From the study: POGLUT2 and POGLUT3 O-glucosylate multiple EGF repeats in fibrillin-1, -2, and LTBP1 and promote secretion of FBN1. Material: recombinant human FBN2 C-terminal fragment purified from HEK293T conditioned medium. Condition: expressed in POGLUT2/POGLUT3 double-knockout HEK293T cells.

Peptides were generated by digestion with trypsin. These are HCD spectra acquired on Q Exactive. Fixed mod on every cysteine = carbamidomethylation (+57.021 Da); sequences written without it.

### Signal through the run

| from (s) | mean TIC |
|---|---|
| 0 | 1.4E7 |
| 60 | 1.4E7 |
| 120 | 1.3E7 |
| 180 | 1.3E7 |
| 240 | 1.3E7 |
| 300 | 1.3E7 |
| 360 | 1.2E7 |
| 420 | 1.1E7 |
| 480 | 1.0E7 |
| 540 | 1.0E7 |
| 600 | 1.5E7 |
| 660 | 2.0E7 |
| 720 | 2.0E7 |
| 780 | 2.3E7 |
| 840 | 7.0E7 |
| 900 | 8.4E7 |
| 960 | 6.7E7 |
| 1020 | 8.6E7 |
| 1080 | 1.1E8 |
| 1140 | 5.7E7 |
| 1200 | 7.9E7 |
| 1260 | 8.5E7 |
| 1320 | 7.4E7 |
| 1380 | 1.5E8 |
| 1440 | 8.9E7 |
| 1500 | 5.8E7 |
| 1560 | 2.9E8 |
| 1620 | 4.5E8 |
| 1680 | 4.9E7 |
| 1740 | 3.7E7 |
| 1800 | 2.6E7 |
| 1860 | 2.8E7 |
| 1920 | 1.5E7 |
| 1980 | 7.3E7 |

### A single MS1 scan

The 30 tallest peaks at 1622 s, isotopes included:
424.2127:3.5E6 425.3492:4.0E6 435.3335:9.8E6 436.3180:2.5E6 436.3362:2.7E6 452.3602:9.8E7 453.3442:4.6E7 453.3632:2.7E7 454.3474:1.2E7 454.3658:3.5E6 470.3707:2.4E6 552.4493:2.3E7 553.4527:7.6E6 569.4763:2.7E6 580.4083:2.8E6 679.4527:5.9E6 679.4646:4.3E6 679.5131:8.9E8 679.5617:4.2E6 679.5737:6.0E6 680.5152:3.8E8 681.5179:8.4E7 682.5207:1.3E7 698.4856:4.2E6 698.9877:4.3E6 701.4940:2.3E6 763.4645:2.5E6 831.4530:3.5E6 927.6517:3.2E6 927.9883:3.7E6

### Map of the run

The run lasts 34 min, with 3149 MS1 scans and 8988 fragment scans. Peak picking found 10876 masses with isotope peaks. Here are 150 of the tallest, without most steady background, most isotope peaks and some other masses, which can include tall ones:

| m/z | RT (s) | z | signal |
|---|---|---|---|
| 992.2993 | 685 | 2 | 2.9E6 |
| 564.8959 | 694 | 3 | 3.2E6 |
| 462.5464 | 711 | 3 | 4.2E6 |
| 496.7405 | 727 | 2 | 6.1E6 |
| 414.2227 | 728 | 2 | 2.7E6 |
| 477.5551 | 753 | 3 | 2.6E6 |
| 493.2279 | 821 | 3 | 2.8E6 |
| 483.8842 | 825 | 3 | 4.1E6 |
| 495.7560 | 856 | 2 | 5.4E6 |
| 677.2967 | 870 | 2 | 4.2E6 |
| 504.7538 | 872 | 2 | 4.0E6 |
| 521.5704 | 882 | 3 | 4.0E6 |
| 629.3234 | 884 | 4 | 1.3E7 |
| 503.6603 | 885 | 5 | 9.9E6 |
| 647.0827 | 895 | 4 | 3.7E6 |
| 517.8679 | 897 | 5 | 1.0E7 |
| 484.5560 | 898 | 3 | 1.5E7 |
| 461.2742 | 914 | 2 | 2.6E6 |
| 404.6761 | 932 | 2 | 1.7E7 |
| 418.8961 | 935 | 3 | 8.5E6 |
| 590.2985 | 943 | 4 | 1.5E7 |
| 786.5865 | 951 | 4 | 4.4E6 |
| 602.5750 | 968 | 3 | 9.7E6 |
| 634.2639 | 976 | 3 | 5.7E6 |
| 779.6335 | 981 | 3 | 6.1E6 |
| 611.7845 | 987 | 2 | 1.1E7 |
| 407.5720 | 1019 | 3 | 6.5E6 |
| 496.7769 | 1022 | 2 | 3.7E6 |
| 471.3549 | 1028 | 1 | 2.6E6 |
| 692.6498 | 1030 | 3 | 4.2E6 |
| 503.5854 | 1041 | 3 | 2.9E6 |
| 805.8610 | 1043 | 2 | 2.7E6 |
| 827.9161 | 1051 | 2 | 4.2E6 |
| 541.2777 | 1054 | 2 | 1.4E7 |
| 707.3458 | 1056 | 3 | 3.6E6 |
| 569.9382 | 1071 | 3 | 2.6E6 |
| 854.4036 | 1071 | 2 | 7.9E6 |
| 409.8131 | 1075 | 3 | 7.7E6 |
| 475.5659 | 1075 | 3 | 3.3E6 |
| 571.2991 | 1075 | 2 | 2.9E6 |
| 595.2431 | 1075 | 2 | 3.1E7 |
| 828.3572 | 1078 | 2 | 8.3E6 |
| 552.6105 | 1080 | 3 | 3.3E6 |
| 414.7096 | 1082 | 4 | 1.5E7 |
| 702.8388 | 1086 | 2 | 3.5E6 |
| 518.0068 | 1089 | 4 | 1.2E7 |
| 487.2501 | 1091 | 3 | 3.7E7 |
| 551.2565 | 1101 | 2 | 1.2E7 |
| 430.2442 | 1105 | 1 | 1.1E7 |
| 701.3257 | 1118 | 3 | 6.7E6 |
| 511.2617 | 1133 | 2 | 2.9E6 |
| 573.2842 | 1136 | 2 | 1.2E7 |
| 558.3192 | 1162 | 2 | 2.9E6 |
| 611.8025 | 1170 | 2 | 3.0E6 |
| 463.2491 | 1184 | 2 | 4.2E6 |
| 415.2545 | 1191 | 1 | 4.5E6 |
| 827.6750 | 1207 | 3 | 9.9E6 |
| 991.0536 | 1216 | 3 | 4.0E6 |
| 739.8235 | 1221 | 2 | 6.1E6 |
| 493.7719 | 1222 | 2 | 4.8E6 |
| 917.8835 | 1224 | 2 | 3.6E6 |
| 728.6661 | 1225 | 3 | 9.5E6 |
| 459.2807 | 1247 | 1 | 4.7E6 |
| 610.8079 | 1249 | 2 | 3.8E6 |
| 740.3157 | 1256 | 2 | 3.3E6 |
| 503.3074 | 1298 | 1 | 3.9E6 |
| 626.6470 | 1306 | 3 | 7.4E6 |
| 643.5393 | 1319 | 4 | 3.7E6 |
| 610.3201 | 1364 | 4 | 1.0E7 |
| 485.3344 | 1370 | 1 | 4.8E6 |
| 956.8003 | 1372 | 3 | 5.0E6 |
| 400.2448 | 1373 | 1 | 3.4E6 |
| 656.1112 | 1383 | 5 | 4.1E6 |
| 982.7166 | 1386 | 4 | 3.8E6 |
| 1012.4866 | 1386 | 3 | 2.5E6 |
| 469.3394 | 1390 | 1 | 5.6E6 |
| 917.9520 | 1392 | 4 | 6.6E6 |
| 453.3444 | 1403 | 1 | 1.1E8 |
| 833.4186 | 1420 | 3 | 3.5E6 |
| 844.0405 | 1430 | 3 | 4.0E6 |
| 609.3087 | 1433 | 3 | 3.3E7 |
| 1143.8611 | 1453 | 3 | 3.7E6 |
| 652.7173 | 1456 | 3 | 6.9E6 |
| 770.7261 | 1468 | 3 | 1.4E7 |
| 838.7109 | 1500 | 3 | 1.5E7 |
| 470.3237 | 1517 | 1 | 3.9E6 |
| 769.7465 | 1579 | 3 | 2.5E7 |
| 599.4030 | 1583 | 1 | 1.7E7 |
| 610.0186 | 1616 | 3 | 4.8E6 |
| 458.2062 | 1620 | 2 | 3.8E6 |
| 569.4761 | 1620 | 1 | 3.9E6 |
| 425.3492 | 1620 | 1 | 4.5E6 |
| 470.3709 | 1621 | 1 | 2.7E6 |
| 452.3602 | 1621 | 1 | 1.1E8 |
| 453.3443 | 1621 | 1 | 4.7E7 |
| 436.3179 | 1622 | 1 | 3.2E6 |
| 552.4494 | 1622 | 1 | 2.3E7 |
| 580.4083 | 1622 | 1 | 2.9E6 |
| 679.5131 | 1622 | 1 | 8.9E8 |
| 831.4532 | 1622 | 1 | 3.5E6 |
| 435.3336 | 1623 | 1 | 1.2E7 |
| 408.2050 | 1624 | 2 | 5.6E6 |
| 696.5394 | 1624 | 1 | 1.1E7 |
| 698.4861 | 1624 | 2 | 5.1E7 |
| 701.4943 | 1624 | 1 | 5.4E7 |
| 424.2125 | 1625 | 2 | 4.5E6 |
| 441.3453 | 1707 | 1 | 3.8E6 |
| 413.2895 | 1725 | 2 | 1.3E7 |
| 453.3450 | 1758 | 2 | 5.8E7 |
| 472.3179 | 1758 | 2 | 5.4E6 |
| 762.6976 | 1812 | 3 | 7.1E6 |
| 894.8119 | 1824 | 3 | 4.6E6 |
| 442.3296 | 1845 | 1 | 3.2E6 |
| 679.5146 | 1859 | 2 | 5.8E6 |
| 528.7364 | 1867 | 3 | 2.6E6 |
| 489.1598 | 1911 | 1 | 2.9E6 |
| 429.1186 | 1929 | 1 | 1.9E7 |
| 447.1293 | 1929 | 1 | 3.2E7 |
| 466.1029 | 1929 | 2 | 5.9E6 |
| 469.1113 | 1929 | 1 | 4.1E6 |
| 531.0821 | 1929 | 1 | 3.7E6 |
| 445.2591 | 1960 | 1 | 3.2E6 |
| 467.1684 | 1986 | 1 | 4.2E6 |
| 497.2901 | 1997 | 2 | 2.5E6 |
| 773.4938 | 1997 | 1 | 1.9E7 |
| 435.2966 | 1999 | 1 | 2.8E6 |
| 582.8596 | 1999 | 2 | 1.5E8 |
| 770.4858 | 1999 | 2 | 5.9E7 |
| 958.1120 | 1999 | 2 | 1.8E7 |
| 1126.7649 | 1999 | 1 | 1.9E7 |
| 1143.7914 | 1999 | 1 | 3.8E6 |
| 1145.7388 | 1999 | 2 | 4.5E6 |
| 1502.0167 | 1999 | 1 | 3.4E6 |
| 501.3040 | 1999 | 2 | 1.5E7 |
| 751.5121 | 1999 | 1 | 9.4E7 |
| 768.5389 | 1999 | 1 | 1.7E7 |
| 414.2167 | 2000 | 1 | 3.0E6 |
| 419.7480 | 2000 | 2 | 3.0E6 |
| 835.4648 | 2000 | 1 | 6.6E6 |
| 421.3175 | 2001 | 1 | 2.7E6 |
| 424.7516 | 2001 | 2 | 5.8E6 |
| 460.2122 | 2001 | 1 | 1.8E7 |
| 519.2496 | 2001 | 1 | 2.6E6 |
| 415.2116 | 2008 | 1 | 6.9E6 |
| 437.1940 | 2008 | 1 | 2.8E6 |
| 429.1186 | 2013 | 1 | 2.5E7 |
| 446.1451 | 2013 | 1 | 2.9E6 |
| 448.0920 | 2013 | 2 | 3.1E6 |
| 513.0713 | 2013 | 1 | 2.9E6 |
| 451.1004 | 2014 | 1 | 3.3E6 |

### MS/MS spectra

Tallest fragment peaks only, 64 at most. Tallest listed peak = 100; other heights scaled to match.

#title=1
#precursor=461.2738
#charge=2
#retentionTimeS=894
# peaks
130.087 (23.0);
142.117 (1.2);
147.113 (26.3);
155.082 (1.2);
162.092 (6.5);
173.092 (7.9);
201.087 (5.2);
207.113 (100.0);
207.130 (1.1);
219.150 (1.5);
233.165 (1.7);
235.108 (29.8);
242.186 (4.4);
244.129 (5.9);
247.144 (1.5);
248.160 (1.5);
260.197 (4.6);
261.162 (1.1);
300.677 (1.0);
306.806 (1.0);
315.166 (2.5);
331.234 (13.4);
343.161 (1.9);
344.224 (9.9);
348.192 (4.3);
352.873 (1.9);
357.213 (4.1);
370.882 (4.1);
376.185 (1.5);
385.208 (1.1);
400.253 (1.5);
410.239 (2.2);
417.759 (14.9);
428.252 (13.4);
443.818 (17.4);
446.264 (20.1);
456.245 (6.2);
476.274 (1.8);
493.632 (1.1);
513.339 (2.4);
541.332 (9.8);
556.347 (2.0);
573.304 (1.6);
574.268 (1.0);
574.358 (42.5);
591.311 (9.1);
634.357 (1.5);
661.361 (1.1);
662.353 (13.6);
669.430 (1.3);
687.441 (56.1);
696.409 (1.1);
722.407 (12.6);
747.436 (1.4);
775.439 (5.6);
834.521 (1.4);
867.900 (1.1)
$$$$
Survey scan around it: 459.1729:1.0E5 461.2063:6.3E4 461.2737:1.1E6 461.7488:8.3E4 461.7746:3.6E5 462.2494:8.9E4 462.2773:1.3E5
Annotated peaks: 130.087 is y1-NH3; 147.113 is y1; 207.113 is a2; 233.165 is internal FI-CO; 235.108 is b2; 242.186 is y2-H2O; 244.129 is internal KD; 260.197 is y2; 261.162 is internal FI; 315.166 is internal KDA; 331.234 is y3; 344.224 is y6++; 348.192 is b3; 357.213 is internal IKD; 417.759 is y7++; 428.252 is y4-H2O; 446.264 is y4; 556.347 is y5-H2O; 573.304 is b5-H2O; 574.358 is y5; 591.311 is b5; 634.357 is a6; 662.353 is b6; 669.430 is y6-H2O; 687.441 is y6; 775.439 is b7
Matches:
  SFIKDALK 0.99

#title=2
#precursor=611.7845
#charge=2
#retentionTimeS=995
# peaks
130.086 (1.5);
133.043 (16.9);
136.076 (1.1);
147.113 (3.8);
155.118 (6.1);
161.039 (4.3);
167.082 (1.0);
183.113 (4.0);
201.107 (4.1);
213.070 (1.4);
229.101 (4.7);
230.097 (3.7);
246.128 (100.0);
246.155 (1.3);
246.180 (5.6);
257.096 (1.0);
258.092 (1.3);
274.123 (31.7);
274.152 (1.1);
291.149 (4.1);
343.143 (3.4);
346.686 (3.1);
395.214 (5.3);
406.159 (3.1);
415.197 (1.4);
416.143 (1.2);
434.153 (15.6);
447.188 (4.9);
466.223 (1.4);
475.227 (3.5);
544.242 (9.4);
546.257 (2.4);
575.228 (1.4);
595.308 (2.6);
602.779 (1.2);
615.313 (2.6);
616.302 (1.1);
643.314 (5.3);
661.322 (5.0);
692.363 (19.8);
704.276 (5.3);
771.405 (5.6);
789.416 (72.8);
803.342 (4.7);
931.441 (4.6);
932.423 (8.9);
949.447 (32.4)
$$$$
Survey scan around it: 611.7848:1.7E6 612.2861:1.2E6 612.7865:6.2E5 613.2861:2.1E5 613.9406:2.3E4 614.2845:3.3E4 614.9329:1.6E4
Annotated peaks: 130.086 is y1-NH3; 133.043 is a1; 136.076 is imm Y; 147.113 is y1; 230.097 is internal CP-CO; 246.128 is a2; 246.180 is y2; 258.092 is internal CP; 274.123 is b2; 346.686 is y6++; 395.214 is y7++; 406.159 is a3; 415.197 is internal PPGY; 416.143 is b3-H2O; 434.153 is b3; 447.188 is internal PGYE; 466.223 is y8-H2O++; 475.227 is y8++; 544.242 is internal PPGYE; 546.257 is internal PGYEV; 595.308 is y5; 602.779 is parent-H2O++; 643.314 is internal PPGYEV; 692.363 is y6; 771.405 is y7-H2O; 789.416 is y7; 931.441 is y8-H2O; 932.423 is y8-NH3; 949.447 is y8
Matches:
  CICPPGYEVK 0.99

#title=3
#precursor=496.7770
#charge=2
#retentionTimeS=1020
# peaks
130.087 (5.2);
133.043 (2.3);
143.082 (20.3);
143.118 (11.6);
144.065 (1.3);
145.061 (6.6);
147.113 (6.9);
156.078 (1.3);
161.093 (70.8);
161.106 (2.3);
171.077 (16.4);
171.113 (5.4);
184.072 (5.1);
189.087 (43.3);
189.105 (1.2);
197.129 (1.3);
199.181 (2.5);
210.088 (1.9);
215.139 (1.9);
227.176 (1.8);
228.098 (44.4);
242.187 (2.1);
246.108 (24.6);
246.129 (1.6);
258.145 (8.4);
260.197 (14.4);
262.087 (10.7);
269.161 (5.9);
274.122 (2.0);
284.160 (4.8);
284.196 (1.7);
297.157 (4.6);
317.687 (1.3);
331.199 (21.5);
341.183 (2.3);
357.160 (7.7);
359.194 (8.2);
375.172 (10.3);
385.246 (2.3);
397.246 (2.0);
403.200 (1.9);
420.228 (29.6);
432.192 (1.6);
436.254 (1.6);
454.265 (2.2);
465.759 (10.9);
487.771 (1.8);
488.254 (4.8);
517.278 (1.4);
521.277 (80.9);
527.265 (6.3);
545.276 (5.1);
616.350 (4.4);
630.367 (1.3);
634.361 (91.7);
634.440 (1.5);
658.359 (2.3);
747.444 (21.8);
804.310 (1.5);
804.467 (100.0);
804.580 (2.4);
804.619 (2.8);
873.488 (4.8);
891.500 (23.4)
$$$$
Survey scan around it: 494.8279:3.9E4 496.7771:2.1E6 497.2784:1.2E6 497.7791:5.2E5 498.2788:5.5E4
Annotated peaks: 130.087 is y1-NH3; 147.113 is y1; 197.129 is b2-H2O; 215.139 is b2; 242.187 is y2-H2O; 258.145 is internal LGS; 260.197 is y2; 317.687 is y5++; 331.199 is a4; 341.183 is b4-H2O; 359.194 is b4; 375.172 is internal LM(ox)N; 454.265 is b5-H2O; 487.771 is parent-H2O++; 488.254 is internal LM(ox)NI; 521.277 is y4; 634.361 is y5; 873.488 is y8-H2O; 891.500 is y8
Matches:
  TLGSLM(ox)NIK 0.98

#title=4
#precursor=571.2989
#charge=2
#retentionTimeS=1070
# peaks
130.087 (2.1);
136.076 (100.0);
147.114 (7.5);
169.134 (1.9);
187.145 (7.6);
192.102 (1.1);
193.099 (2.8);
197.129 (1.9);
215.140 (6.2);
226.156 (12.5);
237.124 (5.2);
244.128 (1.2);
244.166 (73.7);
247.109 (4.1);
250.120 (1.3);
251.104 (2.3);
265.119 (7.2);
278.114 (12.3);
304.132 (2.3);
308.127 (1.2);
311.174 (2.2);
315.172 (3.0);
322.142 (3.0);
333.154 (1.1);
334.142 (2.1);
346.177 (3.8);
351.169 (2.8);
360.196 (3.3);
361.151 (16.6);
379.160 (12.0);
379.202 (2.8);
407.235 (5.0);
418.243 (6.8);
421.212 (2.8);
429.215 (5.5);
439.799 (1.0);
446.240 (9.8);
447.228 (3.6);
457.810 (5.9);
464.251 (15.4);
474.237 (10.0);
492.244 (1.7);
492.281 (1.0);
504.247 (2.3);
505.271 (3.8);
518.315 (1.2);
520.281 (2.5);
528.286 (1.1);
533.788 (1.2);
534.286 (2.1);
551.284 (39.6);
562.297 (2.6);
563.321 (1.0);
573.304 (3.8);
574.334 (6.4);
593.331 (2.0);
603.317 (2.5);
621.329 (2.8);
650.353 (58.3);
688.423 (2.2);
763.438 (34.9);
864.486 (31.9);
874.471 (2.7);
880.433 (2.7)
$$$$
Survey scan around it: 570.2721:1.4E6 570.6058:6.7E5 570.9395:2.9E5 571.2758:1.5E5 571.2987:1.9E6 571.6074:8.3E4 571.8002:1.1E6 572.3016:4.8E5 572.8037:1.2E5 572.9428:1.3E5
Annotated peaks: 130.087 is y1-NH3; 136.076 is imm Y; 147.114 is y1; 187.145 is internal TL-CO; 197.129 is internal TL-H2O; 215.140 is internal TL; 226.156 is y2-H2O; 237.124 is internal YT-CO; 244.128 is internal VSG; 244.166 is y2; 247.109 is internal YT-H2O; 250.120 is a3; 265.119 is internal YT; 278.114 is b3; 304.132 is internal GYT-H2O; 308.127 is internal SGY; 322.142 is internal GYT; 351.169 is a4; 361.151 is b4-H2O; 379.160 is b4; 407.235 is y3; 446.240 is y4-H2O; 447.228 is y4-NH3; 464.251 is y4; 474.237 is b5-H2O; 492.244 is b5; 505.271 is y9-H2O++; 533.788 is y10-H2O++; 551.284 is y5; 562.297 is parent-H2O++; 573.304 is b6-H2O; 650.353 is y6; 763.438 is y7; 864.486 is y8
Matches:
  GGYTLVSGYPK 0.99

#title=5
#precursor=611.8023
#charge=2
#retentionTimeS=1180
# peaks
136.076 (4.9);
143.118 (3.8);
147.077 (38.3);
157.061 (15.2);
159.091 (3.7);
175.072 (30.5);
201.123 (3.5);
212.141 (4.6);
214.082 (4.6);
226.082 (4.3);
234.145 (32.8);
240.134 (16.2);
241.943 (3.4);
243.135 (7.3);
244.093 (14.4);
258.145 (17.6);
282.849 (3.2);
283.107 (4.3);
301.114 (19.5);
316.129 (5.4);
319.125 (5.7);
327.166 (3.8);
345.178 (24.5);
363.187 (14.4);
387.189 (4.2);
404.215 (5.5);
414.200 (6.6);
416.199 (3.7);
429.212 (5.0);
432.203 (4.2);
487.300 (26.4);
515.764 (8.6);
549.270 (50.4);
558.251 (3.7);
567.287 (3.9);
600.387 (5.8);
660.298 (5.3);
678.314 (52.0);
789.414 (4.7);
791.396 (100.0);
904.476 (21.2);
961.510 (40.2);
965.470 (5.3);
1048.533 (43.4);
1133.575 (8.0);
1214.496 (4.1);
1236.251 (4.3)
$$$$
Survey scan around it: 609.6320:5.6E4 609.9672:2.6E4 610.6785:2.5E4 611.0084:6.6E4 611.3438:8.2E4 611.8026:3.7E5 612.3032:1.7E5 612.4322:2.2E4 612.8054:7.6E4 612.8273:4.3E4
Annotated peaks: 147.077 is a2; 157.061 is b2-H2O; 159.091 is imm W; 175.072 is b2; 234.145 is y2; 240.134 is internal SGL-H2O; 243.135 is internal LE; 244.093 is b3-H2O; 258.145 is internal SGL; 301.114 is b4-H2O; 316.129 is internal EW; 319.125 is b4; 345.178 is y3-H2O; 363.187 is y3; 387.189 is y6-H2O++; 404.215 is a5; 414.200 is b5-H2O; 429.212 is internal LEW; 432.203 is b5; 515.764 is y9-H2O++; 549.270 is y4; 660.298 is y5-H2O; 678.314 is y5; 791.396 is y6; 904.476 is y7; 961.510 is y8; 1048.533 is y9
Matches:
  SSSGLLEWESK 0.99

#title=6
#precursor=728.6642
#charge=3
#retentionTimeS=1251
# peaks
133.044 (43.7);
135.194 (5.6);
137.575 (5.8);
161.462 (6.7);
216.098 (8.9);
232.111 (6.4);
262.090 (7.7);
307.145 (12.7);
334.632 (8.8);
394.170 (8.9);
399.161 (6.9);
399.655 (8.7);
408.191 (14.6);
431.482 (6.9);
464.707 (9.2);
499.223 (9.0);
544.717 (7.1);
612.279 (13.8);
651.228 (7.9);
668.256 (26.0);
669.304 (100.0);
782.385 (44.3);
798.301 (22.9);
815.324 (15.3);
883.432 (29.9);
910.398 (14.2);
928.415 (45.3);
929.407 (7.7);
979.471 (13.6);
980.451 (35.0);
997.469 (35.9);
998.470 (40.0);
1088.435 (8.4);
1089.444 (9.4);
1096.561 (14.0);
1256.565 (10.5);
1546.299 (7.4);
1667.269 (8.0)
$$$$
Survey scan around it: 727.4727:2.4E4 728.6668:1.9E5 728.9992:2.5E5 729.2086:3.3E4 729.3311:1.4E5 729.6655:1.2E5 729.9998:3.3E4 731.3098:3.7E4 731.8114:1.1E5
Annotated peaks: 133.044 is imm C(cam); 216.098 is internal NT; 262.090 is b4-NH3++; 307.145 is y2; 334.632 is b5++; 399.161 is b6-H2O++; 399.655 is b6-NH3++; 408.191 is y3; 464.707 is b7++; 544.717 is b8++; 612.279 is y5; 651.228 is b5-NH3; 668.256 is b5; 669.304 is y6; 782.385 is y7; 798.301 is b6-NH3; 815.324 is b6; 883.432 is y8; 910.398 is b7-H2O; 928.415 is b7; 979.471 is y9-H2O; 980.451 is y9-NH3; 997.469 is y9; 998.470 is y9 isotope; 1088.435 is b8; 1089.444 is b8 isotope; 1256.565 is y11
Matches:
  QHNCQFLCVNTIGGFTCK 0.50
  QHNCQFLCVNTLGGFTCK 0.50
The sequence fits with Ile and with Leu.

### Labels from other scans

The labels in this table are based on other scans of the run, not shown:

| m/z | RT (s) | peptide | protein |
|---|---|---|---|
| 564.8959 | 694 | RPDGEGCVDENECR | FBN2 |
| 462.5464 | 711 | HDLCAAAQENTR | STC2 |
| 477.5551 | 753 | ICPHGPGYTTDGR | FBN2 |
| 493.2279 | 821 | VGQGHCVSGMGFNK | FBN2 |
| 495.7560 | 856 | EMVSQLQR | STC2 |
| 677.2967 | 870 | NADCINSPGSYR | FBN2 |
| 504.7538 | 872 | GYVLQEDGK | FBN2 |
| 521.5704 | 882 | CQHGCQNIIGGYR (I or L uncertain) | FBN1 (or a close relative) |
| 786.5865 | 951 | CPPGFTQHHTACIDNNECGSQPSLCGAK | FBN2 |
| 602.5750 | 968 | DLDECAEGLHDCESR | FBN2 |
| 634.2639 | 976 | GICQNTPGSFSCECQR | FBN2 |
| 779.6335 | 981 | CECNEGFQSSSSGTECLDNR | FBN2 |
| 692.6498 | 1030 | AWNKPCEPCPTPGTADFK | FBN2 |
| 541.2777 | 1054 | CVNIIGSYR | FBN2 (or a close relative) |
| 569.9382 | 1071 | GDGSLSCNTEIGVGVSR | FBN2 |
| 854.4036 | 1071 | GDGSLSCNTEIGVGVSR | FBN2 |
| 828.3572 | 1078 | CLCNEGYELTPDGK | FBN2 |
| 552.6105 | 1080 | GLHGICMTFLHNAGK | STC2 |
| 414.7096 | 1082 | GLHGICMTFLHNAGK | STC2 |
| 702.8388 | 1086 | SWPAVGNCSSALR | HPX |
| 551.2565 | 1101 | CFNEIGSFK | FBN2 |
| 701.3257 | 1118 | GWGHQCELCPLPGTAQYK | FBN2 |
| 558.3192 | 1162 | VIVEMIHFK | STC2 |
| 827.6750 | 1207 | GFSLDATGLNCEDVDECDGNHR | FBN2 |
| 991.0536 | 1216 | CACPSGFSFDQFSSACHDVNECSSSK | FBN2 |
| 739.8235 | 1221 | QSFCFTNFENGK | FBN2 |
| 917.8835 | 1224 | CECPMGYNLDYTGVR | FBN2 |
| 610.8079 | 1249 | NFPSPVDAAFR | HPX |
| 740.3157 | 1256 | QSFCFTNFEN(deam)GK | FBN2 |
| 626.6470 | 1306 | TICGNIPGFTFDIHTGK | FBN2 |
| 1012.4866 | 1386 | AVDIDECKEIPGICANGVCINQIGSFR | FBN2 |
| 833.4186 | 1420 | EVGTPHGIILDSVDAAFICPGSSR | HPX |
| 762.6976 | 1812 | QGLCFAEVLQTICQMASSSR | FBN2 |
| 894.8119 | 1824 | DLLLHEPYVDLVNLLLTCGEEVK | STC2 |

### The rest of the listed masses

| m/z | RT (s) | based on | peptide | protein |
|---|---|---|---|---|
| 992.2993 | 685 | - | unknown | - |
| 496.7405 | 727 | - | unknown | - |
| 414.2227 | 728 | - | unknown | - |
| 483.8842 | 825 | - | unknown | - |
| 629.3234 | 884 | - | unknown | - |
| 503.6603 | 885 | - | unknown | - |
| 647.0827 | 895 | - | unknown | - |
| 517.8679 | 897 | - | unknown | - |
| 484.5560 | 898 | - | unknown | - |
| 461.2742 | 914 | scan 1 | SFIKDALK | STC2 |
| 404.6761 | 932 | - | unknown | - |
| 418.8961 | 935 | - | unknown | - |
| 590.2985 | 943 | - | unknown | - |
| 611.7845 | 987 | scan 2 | CICPPGYEVK | FBN2 |
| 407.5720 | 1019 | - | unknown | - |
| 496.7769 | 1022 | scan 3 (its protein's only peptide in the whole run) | TLGSLM(ox)NIK | FHAD1 (rests on one peptide) |
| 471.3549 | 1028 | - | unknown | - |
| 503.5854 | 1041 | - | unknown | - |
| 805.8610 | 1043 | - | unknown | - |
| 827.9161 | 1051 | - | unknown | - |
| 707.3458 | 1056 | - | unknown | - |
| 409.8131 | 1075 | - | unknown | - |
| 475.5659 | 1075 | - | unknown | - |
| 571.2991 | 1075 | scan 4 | GGYTLVSGYPK | HPX |
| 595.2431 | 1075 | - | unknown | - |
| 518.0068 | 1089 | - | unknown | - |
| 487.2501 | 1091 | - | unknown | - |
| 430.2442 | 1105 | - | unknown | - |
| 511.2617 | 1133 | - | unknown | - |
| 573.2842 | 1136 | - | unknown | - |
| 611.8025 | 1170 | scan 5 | SSSGLLEWESK | HNRNPL |
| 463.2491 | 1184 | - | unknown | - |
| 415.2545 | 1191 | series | probably a PEG-type polymer or detergent, in a series with steps of C2H4O | - |
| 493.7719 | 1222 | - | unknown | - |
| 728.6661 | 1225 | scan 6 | QHNCQFLCVNTIGGFTCK (I or L uncertain) | FBN1 (or a close relative) |
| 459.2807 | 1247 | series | probably a PEG-type polymer or detergent, in a series with steps of C2H4O | - |
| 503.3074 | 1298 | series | probably a PEG-type polymer or detergent, in a series with steps of C2H4O | - |
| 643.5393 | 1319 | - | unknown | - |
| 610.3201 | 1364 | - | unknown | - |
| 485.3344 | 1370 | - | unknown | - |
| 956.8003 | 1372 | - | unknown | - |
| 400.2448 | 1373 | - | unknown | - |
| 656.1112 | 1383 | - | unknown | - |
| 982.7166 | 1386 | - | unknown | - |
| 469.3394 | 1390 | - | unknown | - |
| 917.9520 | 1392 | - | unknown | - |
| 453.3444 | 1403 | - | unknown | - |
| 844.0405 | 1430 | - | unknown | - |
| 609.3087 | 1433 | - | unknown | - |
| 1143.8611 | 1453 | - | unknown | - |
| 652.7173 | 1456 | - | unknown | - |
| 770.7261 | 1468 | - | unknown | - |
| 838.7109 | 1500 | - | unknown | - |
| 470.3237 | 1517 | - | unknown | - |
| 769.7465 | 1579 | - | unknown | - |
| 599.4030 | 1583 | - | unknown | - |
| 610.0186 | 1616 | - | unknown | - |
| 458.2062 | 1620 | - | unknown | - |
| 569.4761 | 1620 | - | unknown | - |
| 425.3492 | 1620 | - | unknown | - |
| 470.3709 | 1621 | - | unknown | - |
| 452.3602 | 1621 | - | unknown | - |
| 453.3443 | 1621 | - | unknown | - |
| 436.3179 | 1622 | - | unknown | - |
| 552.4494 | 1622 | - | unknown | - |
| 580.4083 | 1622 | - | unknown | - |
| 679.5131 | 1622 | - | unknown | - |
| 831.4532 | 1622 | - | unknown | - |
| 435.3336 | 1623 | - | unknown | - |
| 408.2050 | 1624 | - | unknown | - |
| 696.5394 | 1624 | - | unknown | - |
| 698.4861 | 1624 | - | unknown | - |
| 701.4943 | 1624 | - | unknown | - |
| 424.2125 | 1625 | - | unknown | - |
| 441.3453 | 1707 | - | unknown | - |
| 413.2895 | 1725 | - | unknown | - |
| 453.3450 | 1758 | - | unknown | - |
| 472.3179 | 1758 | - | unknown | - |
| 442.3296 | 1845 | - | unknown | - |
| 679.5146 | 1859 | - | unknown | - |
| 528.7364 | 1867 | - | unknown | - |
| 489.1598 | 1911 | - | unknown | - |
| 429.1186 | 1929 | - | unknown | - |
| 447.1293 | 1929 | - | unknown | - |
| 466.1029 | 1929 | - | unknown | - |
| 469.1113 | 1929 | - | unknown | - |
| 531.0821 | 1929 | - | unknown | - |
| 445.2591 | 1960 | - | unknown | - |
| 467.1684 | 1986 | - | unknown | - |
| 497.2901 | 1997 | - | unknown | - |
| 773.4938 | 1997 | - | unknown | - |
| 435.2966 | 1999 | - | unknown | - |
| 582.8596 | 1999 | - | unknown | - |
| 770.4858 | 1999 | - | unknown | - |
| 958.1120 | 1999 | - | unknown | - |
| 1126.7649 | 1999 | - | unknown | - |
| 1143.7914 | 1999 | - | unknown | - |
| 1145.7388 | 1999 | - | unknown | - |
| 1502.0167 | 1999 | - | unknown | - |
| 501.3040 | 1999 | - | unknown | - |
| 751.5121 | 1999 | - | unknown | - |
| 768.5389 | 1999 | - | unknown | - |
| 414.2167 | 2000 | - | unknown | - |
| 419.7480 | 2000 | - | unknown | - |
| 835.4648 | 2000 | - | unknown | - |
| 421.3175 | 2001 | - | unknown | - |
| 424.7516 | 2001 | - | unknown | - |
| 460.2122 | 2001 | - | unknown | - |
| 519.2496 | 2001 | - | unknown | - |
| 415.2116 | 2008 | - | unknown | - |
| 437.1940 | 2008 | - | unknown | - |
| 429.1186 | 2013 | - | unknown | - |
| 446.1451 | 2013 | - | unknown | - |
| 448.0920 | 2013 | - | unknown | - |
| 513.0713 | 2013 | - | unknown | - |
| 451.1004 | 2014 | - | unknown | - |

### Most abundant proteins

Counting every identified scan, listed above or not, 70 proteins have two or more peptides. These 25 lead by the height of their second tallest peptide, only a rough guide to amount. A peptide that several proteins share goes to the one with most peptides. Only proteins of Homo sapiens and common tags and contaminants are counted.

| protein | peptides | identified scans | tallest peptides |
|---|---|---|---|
| Fibrillin-2 (FBN2, P35556) | 55 | 269 | 1.4E7 1.2E7 1.2E7 |
| Stanniocalcin-2 (STC2, O76061) | 12 | 71 | 1.5E7 5.4E6 4.6E6 |
| Fibrillin-1 (FBN1, P35555) (or a close relative) | 3 | 18 | 9.5E6 4.0E6 7.0E5 |
| Hemopexin (HPX, P02790) | 21 | 62 | 3.8E6 3.5E6 3.5E6 |
| Heterogeneous nuclear ribonucleoprotein L (HNRNPL, P14866) | 19 | 58 | 3.0E6 2.4E6 2.2E6 |
| Albumin (ALB, P02769, Bos taurus), a common contaminant | 26 | 54 | 1.8E6 1.6E6 1.4E6 |
| Alpha-2-macroglobulin (A2M, Q7SIH1, Bos taurus), a common contaminant | 46 | 76 | 1.4E6 1.0E6 8.7E5 |
| Nidogen-1 (NID1, P14543) | 36 | 59 | 1.5E6 1.0E6 9.5E5 |
| Keratin, type II cytoskeletal 1 (KRT1, P04264), a common contaminant | 8 | 16 | 1.1E6 1.0E6 9.1E5 |
| Zinc transporter ZIP10 (SLC39A10, Q9ULF5) | 4 | 8 | 7.4E5 6.6E5 3.5E5 |
| Adipose-secreted signaling protein (ADISSP, Q9GZN8) | 6 | 11 | 8.6E5 6.4E5 4.9E5 |
| Splicing factor, proline- and glutamine-rich (SFPQ, P23246) | 7 | 9 | 7.5E5 6.1E5 5.3E5 |
| Protein kinase C-binding protein NELL2 (NELL2, Q99435) | 9 | 12 | 1.2E6 5.6E5 5.2E5 |
| Alpha-1-antiproteinase (SERPINA1, P34955, Bos taurus), a common contaminant | 7 | 10 | 6.6E5 5.5E5 4.9E5 |
| Legumain (LGMN, Q99538) | 14 | 33 | 6.4E5 5.2E5 4.7E5 |
| Semaphorin-3A (SEMA3A, Q14563) | 10 | 12 | 6.6E5 4.4E5 2.9E5 |
| Hemoglobin fetal subunit beta (P02081, Bos taurus), a common contaminant | 2 | 4 | 4.3E5 4.2E5 |
| ATP-dependent RNA helicase DHX15 (DHX15, O43143) | 16 | 17 | 5.5E5 4.1E5 4.0E5 |
| Progranulin (GRN, P28799) | 5 | 7 | 7.8E5 3.9E5 2.7E5 |
| Cystathionine gamma-lyase (CTH, P32929) | 12 | 16 | 7.3E5 3.8E5 3.7E5 |
| Actin, cytoplasmic 2 (ACTG1, P63261) | 9 | 13 | 5.4E5 3.8E5 3.7E5 |
| Serotransferrin (TF, P02787) | 7 | 9 | 4.2E5 3.5E5 2.1E5 |
| Hemoglobin subunit beta (HBB, P02070, Bos taurus), a common contaminant | 3 | 5 | 3.5E5 3.5E5 1.5E5 |
| Trypsin (P00761, Sus scrofa), a common contaminant | 4 | 14 | 2.2E7 3.1E5 2.1E5 |
| Splicing factor 3B subunit 4 (SF3B4, Q15427) | 4 | 5 | 6.4E5 3.1E5 1.6E5 |